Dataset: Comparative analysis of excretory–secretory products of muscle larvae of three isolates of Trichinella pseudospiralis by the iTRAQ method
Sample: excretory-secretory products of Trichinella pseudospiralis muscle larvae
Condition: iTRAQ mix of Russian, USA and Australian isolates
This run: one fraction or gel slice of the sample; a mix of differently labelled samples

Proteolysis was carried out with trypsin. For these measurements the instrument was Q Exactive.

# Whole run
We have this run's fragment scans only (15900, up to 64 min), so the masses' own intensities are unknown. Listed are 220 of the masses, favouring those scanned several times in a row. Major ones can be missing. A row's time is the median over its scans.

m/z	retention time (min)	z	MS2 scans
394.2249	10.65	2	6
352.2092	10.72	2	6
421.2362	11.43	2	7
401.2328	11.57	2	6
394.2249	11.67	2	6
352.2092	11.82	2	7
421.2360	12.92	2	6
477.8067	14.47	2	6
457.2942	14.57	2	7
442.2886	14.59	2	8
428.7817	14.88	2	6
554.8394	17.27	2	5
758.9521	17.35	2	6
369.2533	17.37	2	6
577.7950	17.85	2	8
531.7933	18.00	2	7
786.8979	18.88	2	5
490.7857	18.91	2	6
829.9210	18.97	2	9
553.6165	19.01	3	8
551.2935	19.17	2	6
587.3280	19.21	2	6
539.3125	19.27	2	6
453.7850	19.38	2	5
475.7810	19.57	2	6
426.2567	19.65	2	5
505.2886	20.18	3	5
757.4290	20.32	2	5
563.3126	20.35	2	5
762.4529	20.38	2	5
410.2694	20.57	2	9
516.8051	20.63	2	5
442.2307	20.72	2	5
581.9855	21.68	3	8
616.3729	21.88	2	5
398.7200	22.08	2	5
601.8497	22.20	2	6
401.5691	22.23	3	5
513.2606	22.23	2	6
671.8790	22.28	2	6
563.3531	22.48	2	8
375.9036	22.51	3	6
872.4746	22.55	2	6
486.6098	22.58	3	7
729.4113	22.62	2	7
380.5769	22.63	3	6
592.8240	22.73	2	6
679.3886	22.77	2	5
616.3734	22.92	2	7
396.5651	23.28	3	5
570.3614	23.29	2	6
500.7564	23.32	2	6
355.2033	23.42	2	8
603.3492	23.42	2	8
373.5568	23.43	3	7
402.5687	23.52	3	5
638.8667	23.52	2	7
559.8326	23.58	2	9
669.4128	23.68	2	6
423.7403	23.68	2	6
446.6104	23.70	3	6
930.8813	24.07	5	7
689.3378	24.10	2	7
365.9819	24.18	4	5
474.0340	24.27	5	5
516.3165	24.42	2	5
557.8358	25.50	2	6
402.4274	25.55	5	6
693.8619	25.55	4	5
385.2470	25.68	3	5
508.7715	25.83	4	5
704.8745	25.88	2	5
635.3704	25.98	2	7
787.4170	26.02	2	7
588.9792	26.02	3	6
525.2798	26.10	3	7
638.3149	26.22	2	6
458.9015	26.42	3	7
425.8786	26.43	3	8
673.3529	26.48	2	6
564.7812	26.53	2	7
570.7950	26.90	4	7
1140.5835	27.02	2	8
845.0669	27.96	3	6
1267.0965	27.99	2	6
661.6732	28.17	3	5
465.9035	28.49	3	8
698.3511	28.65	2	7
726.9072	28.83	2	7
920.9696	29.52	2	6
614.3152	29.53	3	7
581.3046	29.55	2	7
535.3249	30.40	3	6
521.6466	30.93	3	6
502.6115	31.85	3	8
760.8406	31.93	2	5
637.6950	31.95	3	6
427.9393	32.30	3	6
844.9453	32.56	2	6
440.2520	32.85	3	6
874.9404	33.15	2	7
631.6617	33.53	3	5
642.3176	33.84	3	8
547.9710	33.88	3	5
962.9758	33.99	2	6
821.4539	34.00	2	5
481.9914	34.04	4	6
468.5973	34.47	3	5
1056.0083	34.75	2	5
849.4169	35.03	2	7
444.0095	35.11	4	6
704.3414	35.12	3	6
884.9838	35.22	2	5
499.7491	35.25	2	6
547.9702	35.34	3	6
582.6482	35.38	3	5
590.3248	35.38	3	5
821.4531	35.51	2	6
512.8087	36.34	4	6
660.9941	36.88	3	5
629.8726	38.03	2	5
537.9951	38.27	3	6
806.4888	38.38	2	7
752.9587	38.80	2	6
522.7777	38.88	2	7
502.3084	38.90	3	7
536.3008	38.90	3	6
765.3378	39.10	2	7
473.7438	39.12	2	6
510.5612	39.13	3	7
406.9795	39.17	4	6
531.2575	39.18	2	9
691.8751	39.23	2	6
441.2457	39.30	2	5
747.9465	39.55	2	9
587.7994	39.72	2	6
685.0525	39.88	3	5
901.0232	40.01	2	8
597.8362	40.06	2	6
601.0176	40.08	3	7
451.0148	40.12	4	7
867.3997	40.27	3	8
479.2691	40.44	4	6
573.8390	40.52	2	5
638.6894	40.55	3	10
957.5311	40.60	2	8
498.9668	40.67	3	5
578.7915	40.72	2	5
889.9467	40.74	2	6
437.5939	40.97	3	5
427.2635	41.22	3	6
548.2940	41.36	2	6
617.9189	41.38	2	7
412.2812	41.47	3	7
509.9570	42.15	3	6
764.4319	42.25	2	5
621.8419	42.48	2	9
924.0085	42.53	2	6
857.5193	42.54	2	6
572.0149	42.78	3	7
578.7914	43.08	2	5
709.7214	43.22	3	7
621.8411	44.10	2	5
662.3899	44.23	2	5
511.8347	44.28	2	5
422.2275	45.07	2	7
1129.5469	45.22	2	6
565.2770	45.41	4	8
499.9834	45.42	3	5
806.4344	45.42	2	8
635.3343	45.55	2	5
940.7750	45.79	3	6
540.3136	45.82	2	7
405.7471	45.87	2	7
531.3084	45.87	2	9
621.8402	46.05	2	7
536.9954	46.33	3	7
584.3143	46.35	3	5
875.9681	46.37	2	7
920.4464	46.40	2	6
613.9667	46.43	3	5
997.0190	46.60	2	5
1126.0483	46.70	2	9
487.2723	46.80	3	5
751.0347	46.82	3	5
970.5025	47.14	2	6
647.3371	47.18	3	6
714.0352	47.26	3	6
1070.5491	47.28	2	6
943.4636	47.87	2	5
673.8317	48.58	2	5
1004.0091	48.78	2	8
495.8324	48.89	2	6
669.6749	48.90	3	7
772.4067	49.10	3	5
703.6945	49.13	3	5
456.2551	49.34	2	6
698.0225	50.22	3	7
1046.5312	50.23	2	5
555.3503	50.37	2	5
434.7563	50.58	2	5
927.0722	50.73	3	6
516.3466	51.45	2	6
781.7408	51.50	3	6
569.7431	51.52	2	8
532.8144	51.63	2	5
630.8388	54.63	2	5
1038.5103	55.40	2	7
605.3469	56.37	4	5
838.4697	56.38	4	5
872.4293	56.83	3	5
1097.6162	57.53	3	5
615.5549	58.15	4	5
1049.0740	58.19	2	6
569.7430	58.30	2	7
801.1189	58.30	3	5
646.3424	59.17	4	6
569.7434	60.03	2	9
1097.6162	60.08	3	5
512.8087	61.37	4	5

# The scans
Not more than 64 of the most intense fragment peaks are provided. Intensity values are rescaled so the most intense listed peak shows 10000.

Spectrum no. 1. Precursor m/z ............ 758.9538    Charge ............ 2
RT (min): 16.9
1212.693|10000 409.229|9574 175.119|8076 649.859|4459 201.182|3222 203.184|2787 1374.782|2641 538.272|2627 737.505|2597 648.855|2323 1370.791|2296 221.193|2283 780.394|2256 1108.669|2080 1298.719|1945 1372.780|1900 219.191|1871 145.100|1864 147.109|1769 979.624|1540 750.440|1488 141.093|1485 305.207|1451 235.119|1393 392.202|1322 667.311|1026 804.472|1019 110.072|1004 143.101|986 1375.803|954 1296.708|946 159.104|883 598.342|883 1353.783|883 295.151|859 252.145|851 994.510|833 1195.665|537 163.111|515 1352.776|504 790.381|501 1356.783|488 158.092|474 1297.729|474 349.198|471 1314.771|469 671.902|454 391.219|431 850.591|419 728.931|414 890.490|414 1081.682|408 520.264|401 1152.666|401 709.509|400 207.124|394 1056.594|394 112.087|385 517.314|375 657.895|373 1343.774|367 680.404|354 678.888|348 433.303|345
Explained peaks:
m/z 175.119: y(1)+
m/z 409.229: y(3)+
m/z 538.272: y(4)+
m/z 667.311: y(5)+
m/z 780.394: y(6)+
m/z 737.505: b(1)+
m/z 850.591: b(2)+
m/z 979.624: b(3)+
m/z 1108.669: b(4)+
m/z 671.902: b(6)++
m/z 158.092: y(1)-NH3+
m/z 295.151: y(2)-NH3+
m/z 391.219: y(3)-H2O+
m/z 392.202: y(3)-NH3+
m/z 520.264: y(4)-H2O+
m/z 709.509: a(1)+
m/z 750.440: prec-NH3++
m/z 110.072: immonium H
m/z 112.087: immonium R-NH3
Call: [+304.2054]-K[+304.2054]LEEPHR (good, 95%)
From: Serine protease 30 (Tmprss15, A0A0V1F0K8)

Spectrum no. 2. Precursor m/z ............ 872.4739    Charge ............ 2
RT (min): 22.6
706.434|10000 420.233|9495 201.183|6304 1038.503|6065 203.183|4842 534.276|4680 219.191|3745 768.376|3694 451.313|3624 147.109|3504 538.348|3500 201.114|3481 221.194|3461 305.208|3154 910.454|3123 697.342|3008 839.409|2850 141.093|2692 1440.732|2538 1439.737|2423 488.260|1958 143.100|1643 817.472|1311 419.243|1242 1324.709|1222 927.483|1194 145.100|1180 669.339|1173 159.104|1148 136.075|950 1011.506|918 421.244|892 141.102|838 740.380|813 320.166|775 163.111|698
Explained peaks:
m/z 451.313: y(1)+
m/z 538.348: y(2)+
m/z 706.434: y(4)+
m/z 1324.709: y(10)+
m/z 420.233: b(1)+
m/z 534.276: b(2)+
m/z 697.342: b(3)+
m/z 768.376: b(4)+
m/z 839.409: b(5)+
m/z 910.454: b(6)+
m/z 1038.503: b(7)+
m/z 817.472: y(5)-NH3+
m/z 669.339: a(3)+
m/z 740.380: a(4)+
m/z 136.075: immonium Y
m/z 305.208: tag ion
Call: [+304.2054]-N[+0.9840]NYAAAQPASK[+304.2054] (firm, 98%)
From: Uncharacterized protein (T4A_10902, A0A0V1E6D1)

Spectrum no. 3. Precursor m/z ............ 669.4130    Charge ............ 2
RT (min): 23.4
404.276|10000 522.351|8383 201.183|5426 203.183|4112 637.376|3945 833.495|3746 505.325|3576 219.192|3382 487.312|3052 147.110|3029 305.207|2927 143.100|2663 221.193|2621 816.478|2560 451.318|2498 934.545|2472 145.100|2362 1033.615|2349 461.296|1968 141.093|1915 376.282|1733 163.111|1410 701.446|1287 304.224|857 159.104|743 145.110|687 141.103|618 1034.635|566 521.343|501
Explained peaks:
m/z 451.318: y(1)+
m/z 522.351: y(2)+
m/z 637.376: y(3)+
m/z 833.495: y(5)+
m/z 934.545: y(6)+
m/z 404.276: b(1)+
m/z 505.325: b(2)+
m/z 701.446: b(4)+
m/z 816.478: b(5)+
m/z 487.312: b(2)-H2O+
m/z 376.282: a(1)+
Call: [+304.2054]-VTPVN[+0.9840]AK[+304.2054] (firm, 99%)
From: ADP-ribose pyrophosphatase, mitochondrial (NUDT9, A0A0V1ID06)

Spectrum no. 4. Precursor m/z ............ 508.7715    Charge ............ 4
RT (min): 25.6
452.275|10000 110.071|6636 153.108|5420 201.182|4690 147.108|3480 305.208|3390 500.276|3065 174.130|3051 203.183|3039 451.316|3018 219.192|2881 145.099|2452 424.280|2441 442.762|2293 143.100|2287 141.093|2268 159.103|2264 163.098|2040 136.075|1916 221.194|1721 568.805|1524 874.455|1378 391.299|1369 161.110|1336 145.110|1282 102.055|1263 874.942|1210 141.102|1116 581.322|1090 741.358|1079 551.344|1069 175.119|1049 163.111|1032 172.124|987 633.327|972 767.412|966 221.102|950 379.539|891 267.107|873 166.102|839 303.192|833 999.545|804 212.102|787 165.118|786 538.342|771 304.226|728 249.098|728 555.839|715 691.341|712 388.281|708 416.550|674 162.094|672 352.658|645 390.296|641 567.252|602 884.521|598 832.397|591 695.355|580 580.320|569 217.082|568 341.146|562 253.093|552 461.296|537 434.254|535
Explained peaks:
m/z 451.316: y(1)+
m/z 884.521: y(4)+
m/z 442.762: y(4)++
m/z 999.545: y(5)+
m/z 500.276: y(5)++
m/z 568.805: y(6)++
m/z 379.539: y(6)+++
m/z 633.327: y(7)++
m/z 741.358: y(9)++
m/z 452.275: b(1)+
m/z 551.344: b(2)+
m/z 767.412: b(4)+
m/z 434.254: y(4)-NH3++
m/z 424.280: a(1)+
m/z 102.055: immonium E
m/z 110.071: immonium H
m/z 136.075: immonium Y
m/z 305.208: tag ion
Call: [+304.2054]-FVTDEHN[+0.9840]NYRK[+304.2054] (firm, 99%)
From: GLIPR1-like protein 1 (GLIPR1L1, A0A0V1FPM9)

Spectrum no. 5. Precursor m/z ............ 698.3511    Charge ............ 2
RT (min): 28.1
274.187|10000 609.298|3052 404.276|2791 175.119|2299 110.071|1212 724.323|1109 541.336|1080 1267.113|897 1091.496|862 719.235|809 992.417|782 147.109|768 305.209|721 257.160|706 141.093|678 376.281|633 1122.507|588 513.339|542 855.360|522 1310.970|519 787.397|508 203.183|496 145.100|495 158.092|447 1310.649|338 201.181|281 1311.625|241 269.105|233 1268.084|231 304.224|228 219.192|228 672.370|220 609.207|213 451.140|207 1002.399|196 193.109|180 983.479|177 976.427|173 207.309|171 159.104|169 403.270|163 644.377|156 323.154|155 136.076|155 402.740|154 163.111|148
Explained peaks:
m/z 175.119: y(1)+
m/z 274.187: y(2)+
m/z 609.298: y(5)+
m/z 724.323: y(6)+
m/z 855.360: y(7)+
m/z 992.417: y(8)+
m/z 404.276: b(1)+
m/z 541.336: b(2)+
m/z 672.370: b(3)+
m/z 787.397: b(4)+
m/z 1122.507: b(7)+
m/z 158.092: y(1)-NH3+
m/z 257.160: y(2)-NH3+
m/z 376.281: a(1)+
m/z 513.339: a(2)+
m/z 644.377: a(3)+
m/z 269.105: int(HM)
m/z 451.140: int(N[+0.9840]GYD)
m/z 110.071: immonium H
m/z 136.076: immonium Y
m/z 305.209: tag ion
Call: [+304.2054]-VHMN[+0.9840]GYDVR (firm, 99%)
From: Cytohesin-3 (Cyth3, A0A0V1J1U1)

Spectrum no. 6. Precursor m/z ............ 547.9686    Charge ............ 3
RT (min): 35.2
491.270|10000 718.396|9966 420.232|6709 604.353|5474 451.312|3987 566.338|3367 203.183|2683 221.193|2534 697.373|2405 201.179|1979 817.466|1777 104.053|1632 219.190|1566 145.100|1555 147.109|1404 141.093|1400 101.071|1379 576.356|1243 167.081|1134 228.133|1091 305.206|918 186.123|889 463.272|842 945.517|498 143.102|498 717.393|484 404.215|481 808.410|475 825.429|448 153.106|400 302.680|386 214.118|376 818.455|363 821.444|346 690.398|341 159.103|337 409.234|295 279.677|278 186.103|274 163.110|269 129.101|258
Explained peaks:
m/z 451.312: y(1)+
m/z 566.338: y(2)+
m/z 697.373: y(3)+
m/z 825.429: y(4)+
m/z 420.232: b(1)+
m/z 491.270: b(2)+
m/z 604.353: b(3)+
m/z 718.396: b(4)+
m/z 817.466: b(5)+
m/z 945.517: b(6)+
m/z 808.410: y(4)-NH3+
m/z 404.215: y(4)-H2O++
m/z 463.272: a(2)+
m/z 576.356: a(3)+
m/z 690.398: a(4)+
m/z 821.444: prec++
m/z 228.133: int(LN)
m/z 101.071: immonium Q
m/z 104.053: immonium M
Call: [+304.2054]-DALNVQMDK[+304.2054] (good, 90%)
From: Uncharacterized protein (T4A_12700, A0A0V1EDJ0)

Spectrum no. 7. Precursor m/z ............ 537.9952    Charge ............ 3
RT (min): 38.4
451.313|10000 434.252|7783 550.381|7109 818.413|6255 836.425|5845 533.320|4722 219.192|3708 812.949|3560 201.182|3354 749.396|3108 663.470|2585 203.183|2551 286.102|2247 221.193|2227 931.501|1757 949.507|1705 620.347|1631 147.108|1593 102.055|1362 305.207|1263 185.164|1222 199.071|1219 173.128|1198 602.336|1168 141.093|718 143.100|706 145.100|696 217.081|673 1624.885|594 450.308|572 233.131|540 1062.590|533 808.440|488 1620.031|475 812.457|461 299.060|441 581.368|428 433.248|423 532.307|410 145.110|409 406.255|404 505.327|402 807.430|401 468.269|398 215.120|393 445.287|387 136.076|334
Explained peaks:
m/z 451.313: y(1)+
m/z 550.381: y(2)+
m/z 663.470: y(3)+
m/z 434.252: b(1)+
m/z 533.320: b(2)+
m/z 620.347: b(3)+
m/z 749.396: b(4)+
m/z 836.425: b(5)+
m/z 949.507: b(6)+
m/z 1062.590: b(7)+
m/z 602.336: b(3)-H2O+
m/z 818.413: b(5)-H2O+
m/z 931.501: b(6)-H2O+
m/z 406.255: a(1)+
m/z 505.327: a(2)+
m/z 199.071: int(SE-H2O)
m/z 217.081: int(SE)
m/z 102.055: immonium E
Call: [+304.2054]-EVSESIIVK[+304.2054] (firm, 99%)
From: Chymotrypsinogen B (Ctrb1, A0A0V1DVQ0)

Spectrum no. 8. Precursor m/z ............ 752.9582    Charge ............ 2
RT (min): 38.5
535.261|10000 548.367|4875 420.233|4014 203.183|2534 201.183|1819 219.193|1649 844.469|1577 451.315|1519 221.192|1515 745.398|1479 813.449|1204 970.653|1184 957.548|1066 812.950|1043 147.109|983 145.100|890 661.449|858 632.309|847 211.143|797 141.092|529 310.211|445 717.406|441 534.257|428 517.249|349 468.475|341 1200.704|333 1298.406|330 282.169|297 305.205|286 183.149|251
Explained peaks:
m/z 451.315: y(1)+
m/z 548.367: y(2)+
m/z 661.449: y(3)+
m/z 970.653: y(6)+
m/z 420.233: b(1)+
m/z 535.261: b(2)+
m/z 632.309: b(3)+
m/z 745.398: b(4)+
m/z 844.469: b(5)+
m/z 957.548: b(6)+
m/z 517.249: b(2)-H2O+
m/z 717.406: a(4)+
m/z 183.149: int(PI-CO)
m/z 211.143: int(PI)
m/z 310.211: int(PIV)
Call: [+304.2054]-DDPIVLPK[+304.2054] (firm, 99%)
From: Uncharacterized protein (T4D_9123, A0A0V1G001)

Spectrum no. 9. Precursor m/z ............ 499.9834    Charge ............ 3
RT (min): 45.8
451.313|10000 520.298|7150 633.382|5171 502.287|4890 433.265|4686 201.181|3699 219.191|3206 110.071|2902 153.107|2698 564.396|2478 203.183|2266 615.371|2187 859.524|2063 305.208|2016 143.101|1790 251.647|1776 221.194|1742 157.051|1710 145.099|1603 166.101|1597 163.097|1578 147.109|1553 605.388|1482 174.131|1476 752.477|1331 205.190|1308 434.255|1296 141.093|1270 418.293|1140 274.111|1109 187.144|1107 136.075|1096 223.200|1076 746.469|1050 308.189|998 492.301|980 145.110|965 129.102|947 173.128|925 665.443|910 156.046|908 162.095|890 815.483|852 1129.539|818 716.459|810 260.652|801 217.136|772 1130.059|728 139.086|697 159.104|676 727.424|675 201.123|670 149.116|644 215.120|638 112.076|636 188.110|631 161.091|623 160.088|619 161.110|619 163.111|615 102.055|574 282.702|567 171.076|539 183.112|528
Explained peaks:
m/z 451.313: y(1)+
m/z 564.396: y(2)+
m/z 282.702: y(2)++
m/z 665.443: y(3)+
m/z 752.477: y(4)+
m/z 433.265: b(1)+
m/z 520.298: b(2)+
m/z 633.382: b(3)+
m/z 746.469: b(4)+
m/z 502.287: b(2)-H2O+
m/z 615.371: b(3)-H2O+
m/z 815.483: b(5)-H2O+
m/z 492.301: a(2)+
m/z 605.388: a(3)+
m/z 173.128: int(SL-CO)
m/z 183.112: int(SL-H2O)
m/z 201.123: int(SL)
m/z 305.208: tag ion
Call: [+304.2054]-QSLISTLK[+304.2054] (firm, 99%)
From: ADP-ribose pyrophosphatase, mitochondrial (Nudt9, A0A0V1F0D3)

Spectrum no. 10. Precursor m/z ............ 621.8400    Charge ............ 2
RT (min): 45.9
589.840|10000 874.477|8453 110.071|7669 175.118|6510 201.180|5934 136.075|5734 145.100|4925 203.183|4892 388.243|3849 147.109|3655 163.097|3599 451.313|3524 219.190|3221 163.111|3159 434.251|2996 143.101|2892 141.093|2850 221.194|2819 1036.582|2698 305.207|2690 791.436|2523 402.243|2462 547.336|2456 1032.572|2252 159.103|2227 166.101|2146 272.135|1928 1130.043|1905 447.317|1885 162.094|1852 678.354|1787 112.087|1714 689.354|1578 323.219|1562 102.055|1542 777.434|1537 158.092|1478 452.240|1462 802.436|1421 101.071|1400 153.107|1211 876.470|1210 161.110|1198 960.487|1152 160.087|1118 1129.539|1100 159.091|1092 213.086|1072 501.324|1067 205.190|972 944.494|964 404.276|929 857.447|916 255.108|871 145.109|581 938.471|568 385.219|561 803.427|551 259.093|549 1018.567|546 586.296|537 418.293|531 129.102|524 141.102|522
Explained peaks:
m/z 175.118: y(1)+
m/z 402.243: y(3)+
m/z 678.354: y(5)+
m/z 791.436: y(6)+
m/z 452.240: b(1)+
m/z 158.092: y(1)-NH3+
m/z 272.135: y(2)-NH3+
m/z 385.219: y(3)-NH3+
m/z 589.840: prec-CH4SO++
m/z 102.055: immonium E
m/z 112.087: immonium R-NH3
Call: [+304.2054]-M[+15.9949]IFELNR (good, 90%)
From: a variant or close relative of RWD domain-containing protein 2B (Rwdd2b, A0A0V1G5Q5)

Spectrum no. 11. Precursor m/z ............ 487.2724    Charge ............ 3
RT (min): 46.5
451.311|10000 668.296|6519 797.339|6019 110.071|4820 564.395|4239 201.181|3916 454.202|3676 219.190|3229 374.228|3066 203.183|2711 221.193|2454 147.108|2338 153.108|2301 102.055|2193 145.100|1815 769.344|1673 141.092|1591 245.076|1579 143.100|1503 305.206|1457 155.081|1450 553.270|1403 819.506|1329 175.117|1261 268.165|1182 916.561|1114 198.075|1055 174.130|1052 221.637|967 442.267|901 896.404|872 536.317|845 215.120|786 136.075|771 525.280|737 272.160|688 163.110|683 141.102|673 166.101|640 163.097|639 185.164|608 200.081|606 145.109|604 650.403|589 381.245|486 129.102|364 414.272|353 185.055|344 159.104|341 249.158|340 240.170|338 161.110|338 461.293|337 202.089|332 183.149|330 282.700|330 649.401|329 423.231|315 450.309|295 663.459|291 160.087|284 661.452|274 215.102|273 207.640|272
Explained peaks:
m/z 451.311: y(1)+
m/z 564.395: y(2)+
m/z 282.700: y(2)++
m/z 663.459: y(3)+
m/z 454.202: b(1)+
m/z 553.270: b(2)+
m/z 668.296: b(3)+
m/z 797.339: b(4)+
m/z 896.404: b(5)+
m/z 525.280: a(2)+
m/z 769.344: a(4)+
m/z 102.055: immonium E
m/z 305.206: tag ion
Call: [+304.2054]-C[+45.9877]VDEVLK[+304.2054] (firm, 99%)
From: Stress response protein nst1 (T4B_2257, A0A0V1J092)

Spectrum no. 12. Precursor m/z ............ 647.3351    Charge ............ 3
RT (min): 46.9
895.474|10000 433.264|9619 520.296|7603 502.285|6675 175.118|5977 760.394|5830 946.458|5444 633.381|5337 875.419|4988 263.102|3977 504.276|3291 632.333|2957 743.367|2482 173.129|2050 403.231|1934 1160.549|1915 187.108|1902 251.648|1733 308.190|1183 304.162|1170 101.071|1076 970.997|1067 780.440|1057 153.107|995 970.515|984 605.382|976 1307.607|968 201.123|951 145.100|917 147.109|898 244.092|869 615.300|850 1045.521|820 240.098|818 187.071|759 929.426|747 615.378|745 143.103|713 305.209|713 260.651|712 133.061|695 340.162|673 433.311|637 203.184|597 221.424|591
Explained peaks:
m/z 175.118: y(1)+
m/z 304.162: y(2)+
m/z 403.231: y(3)+
m/z 504.276: y(4)+
m/z 632.333: y(5)+
m/z 760.394: y(6)+
m/z 875.419: y(7)+
m/z 946.458: y(8)+
m/z 1045.521: y(9)+
m/z 1160.549: y(10)+
m/z 1307.607: y(11)+
m/z 433.264: b(1)+
m/z 520.296: b(2)+
m/z 633.381: b(3)+
m/z 780.440: b(4)+
m/z 895.474: b(5)+
m/z 615.300: y(5)-NH3+
m/z 743.367: y(6)-NH3+
m/z 929.426: y(8)-NH3+
m/z 502.285: b(2)-H2O+
m/z 615.378: b(3)-H2O+
m/z 605.382: a(3)+
m/z 173.129: int(SI-CO)
m/z 187.071: int(AD)
m/z 201.123: int(SI)
m/z 244.092: int(DQ)
m/z 263.102: int(FD)
m/z 101.071: immonium Q
m/z 305.209: tag ion
Call: [+304.2054]-QSIFDVADQQTVER (firm, 99%)
From: Uncharacterized protein (T4A_4400, A0A0V1ENT4)

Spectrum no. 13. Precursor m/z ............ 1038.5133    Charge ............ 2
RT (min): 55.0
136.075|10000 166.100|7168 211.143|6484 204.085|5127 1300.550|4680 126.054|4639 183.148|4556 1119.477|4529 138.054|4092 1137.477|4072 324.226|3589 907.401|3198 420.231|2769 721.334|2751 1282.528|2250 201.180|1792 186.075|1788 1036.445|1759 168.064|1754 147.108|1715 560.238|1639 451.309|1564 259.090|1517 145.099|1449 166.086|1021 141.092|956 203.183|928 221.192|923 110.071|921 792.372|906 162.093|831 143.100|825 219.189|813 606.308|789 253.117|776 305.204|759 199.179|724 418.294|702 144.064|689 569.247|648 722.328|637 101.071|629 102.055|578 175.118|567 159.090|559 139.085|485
Explained peaks:
m/z 166.086: y(1)+
m/z 253.117: y(2)+
m/z 420.231: b(1)+
m/z 606.308: b(2)+
m/z 721.334: b(3)+
m/z 792.372: b(4)+
m/z 907.401: b(5)+
m/z 1036.445: b(6)+
m/z 1137.477: b(7)+
m/z 1300.550: b(8)+
m/z 1119.477: b(7)-H2O+
m/z 1282.528: b(8)-H2O+
m/z 324.226: int(PLL)
m/z 102.055: immonium E
m/z 136.075: immonium Y
m/z 159.090: immonium W
Call: [+304.2054]-DWDADETYPLLISSF (firm, 99%)
From: Snake venom 5'-nucleotidase (T4D_16498, A0A0V1FTI9)

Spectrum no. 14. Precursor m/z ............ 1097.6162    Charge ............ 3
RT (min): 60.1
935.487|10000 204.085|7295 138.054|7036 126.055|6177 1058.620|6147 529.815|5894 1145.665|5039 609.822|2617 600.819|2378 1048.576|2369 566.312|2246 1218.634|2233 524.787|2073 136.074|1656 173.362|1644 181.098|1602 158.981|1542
Explained peaks:
m/z 1058.620: y(6)+
m/z 529.815: y(6)++
m/z 1145.665: y(7)+
m/z 935.487: b(6)+
m/z 1048.576: b(7)+
m/z 1218.634: b(9)-H2O+
Call: [+304.2054]-TTELADLTSLIDGSLPTISPPLWNK[+304.2054] (tentative, 60%); else none of these (tentative, 40%)
From: Deoxyribonuclease-2-alpha (T4E_8358, A0A0V0YLI2), if the peptide is right

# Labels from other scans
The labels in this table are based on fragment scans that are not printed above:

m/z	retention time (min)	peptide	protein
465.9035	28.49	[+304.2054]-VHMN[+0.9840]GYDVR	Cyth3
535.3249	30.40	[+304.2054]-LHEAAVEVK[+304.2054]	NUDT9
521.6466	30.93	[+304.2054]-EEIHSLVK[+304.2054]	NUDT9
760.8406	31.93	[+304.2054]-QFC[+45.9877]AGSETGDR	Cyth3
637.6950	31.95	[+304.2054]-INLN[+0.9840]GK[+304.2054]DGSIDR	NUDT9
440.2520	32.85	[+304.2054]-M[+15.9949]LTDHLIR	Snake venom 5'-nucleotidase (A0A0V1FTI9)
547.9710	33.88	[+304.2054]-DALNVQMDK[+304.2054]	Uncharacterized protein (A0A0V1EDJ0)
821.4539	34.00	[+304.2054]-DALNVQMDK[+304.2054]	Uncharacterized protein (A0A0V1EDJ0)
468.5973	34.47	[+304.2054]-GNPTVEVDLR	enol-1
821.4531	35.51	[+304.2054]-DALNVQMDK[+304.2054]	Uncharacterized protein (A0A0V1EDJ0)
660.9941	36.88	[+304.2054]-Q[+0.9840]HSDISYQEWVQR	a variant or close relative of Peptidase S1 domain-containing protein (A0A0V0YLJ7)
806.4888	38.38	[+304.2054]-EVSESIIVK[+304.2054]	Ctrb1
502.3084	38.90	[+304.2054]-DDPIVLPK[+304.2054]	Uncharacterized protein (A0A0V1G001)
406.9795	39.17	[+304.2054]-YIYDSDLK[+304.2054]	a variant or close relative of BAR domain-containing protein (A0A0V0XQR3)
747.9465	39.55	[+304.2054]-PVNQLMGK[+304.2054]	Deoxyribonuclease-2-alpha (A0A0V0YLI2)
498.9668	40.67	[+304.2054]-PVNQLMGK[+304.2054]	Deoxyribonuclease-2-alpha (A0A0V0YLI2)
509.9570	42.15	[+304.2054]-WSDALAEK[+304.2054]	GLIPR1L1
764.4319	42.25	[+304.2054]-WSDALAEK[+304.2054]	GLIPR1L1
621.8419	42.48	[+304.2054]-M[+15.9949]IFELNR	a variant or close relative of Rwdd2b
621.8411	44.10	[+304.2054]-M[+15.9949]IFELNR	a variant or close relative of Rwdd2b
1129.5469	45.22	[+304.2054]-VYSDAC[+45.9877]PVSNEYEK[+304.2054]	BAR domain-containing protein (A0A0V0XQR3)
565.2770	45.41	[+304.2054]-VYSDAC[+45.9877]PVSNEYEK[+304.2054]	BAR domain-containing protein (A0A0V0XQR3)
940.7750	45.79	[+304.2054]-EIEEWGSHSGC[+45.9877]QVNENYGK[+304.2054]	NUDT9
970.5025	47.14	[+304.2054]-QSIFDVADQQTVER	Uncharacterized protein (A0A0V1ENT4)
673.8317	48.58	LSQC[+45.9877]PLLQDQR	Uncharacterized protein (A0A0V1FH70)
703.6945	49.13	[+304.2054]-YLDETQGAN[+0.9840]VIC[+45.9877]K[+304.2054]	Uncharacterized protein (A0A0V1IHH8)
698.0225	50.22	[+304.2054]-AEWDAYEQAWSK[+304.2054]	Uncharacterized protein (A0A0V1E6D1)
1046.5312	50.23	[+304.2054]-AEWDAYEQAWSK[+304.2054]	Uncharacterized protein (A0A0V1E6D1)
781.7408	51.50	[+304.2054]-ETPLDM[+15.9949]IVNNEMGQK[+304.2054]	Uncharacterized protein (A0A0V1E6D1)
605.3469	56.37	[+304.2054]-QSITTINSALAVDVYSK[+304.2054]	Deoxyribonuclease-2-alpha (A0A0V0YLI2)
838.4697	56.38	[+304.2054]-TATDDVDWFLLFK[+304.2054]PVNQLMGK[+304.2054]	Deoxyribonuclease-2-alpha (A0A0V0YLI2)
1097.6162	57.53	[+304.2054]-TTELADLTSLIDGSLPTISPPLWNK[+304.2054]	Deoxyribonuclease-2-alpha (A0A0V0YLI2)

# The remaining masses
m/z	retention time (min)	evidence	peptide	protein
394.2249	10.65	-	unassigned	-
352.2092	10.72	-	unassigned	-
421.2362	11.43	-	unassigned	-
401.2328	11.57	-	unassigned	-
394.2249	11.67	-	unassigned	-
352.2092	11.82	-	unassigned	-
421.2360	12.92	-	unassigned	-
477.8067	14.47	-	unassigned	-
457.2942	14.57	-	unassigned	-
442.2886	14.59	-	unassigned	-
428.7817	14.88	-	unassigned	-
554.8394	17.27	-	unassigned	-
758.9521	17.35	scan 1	[+304.2054]-K[+304.2054]LEEPHR	Tmprss15
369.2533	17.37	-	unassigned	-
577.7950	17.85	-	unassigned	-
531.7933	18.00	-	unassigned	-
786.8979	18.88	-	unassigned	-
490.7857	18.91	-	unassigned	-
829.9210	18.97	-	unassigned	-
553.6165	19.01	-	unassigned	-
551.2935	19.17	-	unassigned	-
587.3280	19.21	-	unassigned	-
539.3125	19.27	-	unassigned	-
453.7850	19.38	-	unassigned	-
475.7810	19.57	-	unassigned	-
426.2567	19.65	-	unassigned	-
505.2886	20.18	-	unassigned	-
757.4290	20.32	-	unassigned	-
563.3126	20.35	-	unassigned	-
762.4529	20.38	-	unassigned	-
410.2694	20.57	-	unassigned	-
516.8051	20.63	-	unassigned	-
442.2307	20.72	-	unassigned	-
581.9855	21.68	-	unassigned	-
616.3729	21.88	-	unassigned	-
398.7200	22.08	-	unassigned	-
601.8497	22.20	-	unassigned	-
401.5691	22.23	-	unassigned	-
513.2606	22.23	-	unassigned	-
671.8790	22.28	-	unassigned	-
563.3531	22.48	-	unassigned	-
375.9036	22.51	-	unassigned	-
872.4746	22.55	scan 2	[+304.2054]-N[+0.9840]NYAAAQPASK[+304.2054]	Uncharacterized protein (A0A0V1E6D1)
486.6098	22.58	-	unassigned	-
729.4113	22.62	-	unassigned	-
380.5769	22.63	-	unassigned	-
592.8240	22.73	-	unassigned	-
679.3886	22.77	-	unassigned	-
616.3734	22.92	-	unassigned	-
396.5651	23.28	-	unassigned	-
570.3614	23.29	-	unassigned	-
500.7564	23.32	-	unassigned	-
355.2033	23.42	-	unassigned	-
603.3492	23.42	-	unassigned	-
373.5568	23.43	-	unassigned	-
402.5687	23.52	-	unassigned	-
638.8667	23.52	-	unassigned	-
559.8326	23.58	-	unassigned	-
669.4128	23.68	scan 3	[+304.2054]-VTPVN[+0.9840]AK[+304.2054]	NUDT9
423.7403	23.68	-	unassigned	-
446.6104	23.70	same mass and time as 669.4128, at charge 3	[+304.2054]-VTPVN[+0.9840]AK[+304.2054]	NUDT9
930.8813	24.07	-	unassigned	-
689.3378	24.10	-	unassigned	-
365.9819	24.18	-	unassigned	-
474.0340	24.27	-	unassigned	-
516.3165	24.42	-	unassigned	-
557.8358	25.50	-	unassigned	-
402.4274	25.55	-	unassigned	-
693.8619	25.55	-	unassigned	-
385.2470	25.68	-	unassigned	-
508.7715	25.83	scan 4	[+304.2054]-FVTDEHN[+0.9840]NYRK[+304.2054]	GLIPR1L1
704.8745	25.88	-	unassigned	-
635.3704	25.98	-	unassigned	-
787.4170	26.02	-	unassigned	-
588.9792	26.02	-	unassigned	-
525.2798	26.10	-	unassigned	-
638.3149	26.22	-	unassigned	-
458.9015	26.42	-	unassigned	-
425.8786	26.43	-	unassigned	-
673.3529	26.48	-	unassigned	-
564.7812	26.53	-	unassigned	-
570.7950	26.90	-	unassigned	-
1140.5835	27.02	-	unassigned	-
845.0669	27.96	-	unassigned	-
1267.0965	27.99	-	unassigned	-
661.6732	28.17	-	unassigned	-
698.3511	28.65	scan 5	[+304.2054]-VHMN[+0.9840]GYDVR	Cyth3
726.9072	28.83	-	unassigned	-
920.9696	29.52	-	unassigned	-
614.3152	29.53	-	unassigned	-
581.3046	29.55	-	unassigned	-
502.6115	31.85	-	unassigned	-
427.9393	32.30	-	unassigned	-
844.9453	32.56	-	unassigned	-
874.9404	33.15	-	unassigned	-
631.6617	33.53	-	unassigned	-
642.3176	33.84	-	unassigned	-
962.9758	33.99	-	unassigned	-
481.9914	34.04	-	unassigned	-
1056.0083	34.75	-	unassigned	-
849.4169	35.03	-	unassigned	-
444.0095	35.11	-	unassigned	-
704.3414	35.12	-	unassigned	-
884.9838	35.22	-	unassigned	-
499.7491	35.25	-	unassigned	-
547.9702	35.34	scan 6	[+304.2054]-DALNVQMDK[+304.2054]	Uncharacterized protein (A0A0V1EDJ0)
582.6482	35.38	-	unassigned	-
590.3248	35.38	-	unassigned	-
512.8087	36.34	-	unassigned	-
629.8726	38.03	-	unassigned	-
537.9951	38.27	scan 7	[+304.2054]-EVSESIIVK[+304.2054]	Ctrb1
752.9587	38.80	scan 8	[+304.2054]-DDPIVLPK[+304.2054]	Uncharacterized protein (A0A0V1G001)
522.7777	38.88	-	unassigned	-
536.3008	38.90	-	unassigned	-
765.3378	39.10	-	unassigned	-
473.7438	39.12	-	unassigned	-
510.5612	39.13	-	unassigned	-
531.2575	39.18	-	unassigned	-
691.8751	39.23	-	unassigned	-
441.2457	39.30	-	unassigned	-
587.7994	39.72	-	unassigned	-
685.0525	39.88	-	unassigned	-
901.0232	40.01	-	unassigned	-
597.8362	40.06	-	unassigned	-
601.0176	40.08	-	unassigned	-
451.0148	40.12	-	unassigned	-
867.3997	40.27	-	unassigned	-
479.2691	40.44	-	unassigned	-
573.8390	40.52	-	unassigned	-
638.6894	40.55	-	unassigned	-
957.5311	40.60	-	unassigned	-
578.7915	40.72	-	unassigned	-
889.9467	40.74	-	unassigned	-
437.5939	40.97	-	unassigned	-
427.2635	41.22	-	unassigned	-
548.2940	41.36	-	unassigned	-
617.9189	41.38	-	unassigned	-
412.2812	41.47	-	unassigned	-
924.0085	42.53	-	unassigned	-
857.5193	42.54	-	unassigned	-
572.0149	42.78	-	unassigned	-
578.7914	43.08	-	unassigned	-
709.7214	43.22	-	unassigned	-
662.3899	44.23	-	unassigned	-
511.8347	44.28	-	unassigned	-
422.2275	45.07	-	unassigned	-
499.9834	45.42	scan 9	[+304.2054]-QSLISTLK[+304.2054]	Nudt9
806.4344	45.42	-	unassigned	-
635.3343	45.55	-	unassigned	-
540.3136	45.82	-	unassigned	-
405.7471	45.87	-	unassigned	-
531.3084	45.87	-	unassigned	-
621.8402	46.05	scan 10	[+304.2054]-M[+15.9949]IFELNR	a variant or close relative of Rwdd2b
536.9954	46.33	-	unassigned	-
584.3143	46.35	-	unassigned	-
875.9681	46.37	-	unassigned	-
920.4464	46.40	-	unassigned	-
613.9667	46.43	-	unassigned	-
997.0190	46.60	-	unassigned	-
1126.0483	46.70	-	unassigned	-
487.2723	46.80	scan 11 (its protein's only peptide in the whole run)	[+304.2054]-C[+45.9877]VDEVLK[+304.2054]	Stress response protein nst1 (A0A0V1J092) (rests on one peptide)
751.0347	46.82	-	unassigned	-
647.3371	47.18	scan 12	[+304.2054]-QSIFDVADQQTVER	Uncharacterized protein (A0A0V1ENT4)
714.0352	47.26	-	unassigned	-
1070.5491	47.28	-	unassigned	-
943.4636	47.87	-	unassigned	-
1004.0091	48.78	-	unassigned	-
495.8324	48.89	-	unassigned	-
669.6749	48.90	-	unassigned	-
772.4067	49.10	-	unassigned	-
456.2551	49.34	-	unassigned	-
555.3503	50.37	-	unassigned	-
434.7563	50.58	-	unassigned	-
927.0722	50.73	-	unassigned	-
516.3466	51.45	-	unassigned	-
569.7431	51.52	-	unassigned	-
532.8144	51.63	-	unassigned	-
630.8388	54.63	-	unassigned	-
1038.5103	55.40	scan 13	[+304.2054]-DWDADETYPLLISSF	Snake venom 5'-nucleotidase (A0A0V1FTI9)
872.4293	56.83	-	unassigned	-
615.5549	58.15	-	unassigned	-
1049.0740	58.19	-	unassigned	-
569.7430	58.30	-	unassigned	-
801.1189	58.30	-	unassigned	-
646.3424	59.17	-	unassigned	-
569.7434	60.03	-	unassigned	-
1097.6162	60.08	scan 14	[+304.2054]-TTELADLTSLIDGSLPTISPPLWNK[+304.2054] (uncertain)	Deoxyribonuclease-2-alpha (A0A0V0YLI2), if the peptide is right
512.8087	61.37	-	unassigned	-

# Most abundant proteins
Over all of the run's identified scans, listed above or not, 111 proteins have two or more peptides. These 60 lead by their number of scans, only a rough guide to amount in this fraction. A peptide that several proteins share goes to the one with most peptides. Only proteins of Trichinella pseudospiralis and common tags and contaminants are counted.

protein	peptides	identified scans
Uncharacterized protein (T4D_9123, A0A0V1G001)	13	203
Deoxyribonuclease-2-alpha (T4E_8358, A0A0V0YLI2)	18	129
BAR domain-containing protein (T4E_8751, A0A0V0XQR3)	8	120
Uncharacterized protein (T4D_4509, A0A0V1FPV5)	4	103
Albumin (ALB, P02769, Bos taurus), a common contaminant	27	89
ADP-ribose pyrophosphatase, mitochondrial (NUDT9, A0A0V1ID06)	9	70
Snake venom 5'-nucleotidase (T4D_16498, A0A0V1FTI9)	15	64
GLIPR1-like protein 1 (GLIPR1L1, A0A0V1FPM9)	13	64
Uncharacterized protein (T4A_10902, A0A0V1E6D1)	5	51
ADP-ribose pyrophosphatase, mitochondrial (Nudt9, A0A0V1F0D3)	11	39
ADP-ribose pyrophosphatase, mitochondrial (NUDT9, A0A0V1FPS7)	9	37
Deoxyribonuclease-2-alpha (Dnase2, A0A0V0YII6)	5	37
Uncharacterized protein (T4A_4400, A0A0V1ENT4)	9	36
Uncharacterized protein (T4A_12700, A0A0V1EDJ0)	3	35
Leukocyte elastase inhibitor (serpinb1, G3FZ84)	3	34
Transmembrane protease serine 9 (Tmprss9, A0A0V0Y9R9)	13	32
RWD domain-containing protein 2B (Rwdd2b, A0A0V1G5Q5)	7	30
Cytohesin-3 (Cyth3, A0A0V1J1U1)	5	27
Chymotrypsin-like elastase family member 1 (CELA1, A0A0V1KF50)	13	24
Serine protease 30 (Tmprss15, A0A0V1F0K8)	8	22
DUF19 domain-containing protein (T4A_9966, A0A0V1E880)	5	22
Uncharacterized protein (T4B_3451, A0A0V1IHH8)	8	21
Peptidase S1 domain-containing protein (T4E_3930, A0A0V0YLJ7)	7	21
Uncharacterized protein (T4A_5203, A0A0V1JQJ5)	3	21
Uncharacterized protein (T4A_9511, A0A0V1FH70)	7	20
Protein piccolo (Pclo, A0A0V1JVA6)	11	19
Chymotrypsinogen B (Ctrb1, A0A0V1DVQ0)	2	19
Uncharacterized protein (T4E_4996, A0A0V0XJ19)	6	18
Enolase (enol-1, A0A0V1F7F2)	3	17
Alpha-2-HS-glycoprotein (AHSG, P12763, Bos taurus), a common contaminant	2	17
Alpha-amylase (Amy2, A0A0V1FDS7)	4	16
Malate dehydrogenase, mitochondrial (HSP70, A0A0V1EXT1)	3	16
Nudix hydrolase 6 (T4A_12454, A0A0V1ED69)	7	14
Actin-5C (Act5C, A0A0V0XJI8)	5	14
Tissue-type plasminogen activator (Plat, A0A0V1JRY1)	7	12
Serine protease inhibitor Kazal-type 4 (SPINK4, A0A0V1IBM3)	5	12
Carboxylesterase 1E (Ces1e, A0A0V1EVD8)	3	12
Papilin (mig-6, A0A0V1E6Y2)	5	11
Serotransferrin (TF, Q29443, Bos taurus), a common contaminant	6	10
Myoglobin (GLBB, A0A0V1HP80)	6	10
Keratin, type I cytoskeletal 10 (KRT10, P13645, Homo sapiens), a common contaminant	5	10
Elongation factor Ts, mitochondrial (T4A_10708, A0A0V1DWV7)	2	10
Alpha-2-macroglobulin (A2M, Q7SIH1, Bos taurus), a common contaminant	4	8
Intermediate filament protein B (T4A_2452, A0A0V1E950)	4	8
Uncharacterized protein (T4B_13426, A0A0V1J1E3)	3	8
Alpha-1-antiproteinase (SERPINA1, P34955, Bos taurus), a common contaminant	5	7
Keratin, type II cytoskeletal 6B (KRT6B, P04259, Homo sapiens), a common contaminant	4	7
Uncharacterized protein (T4D_13647, A0A0V1G470)	4	7
5'-AMP-activated protein kinase subunit beta-1 (T4B_15509, A0A0V1J414)	3	7
Uncharacterized protein (T4D_3110, A0A0V1FSQ8)	3	7
Hemoglobin fetal subunit beta (P02081, Bos taurus), a common contaminant	2	7
Vitamin D-binding protein (GC, Q3MHN5, Bos taurus), a common contaminant	2	7
Superoxide dismutase [Cu-Zn] (sod1, A0A0V1G1Y9)	2	7
Uncharacterized protein (T4D_8843, A0A0V1FYF7)	2	7
Poly(U)-specific endoribonuclease-like protein (K02A11.3, A0A0V1FY42)	2	7
Transthyretin-like protein 46 (ttr-46, A0A0V1FSB9)	2	7
Myosin-3 (unc-54, A0A0V1ENN8)	5	6
Uncharacterized protein (T4E_4975, A0A0V0Y0J3)	4	6
Heat shock protein 90 (Hsp83, A0A0V0YLR9)	2	6
Protein disulfide-isomerase (pdi-2, A0A0V1IVF8)	2	6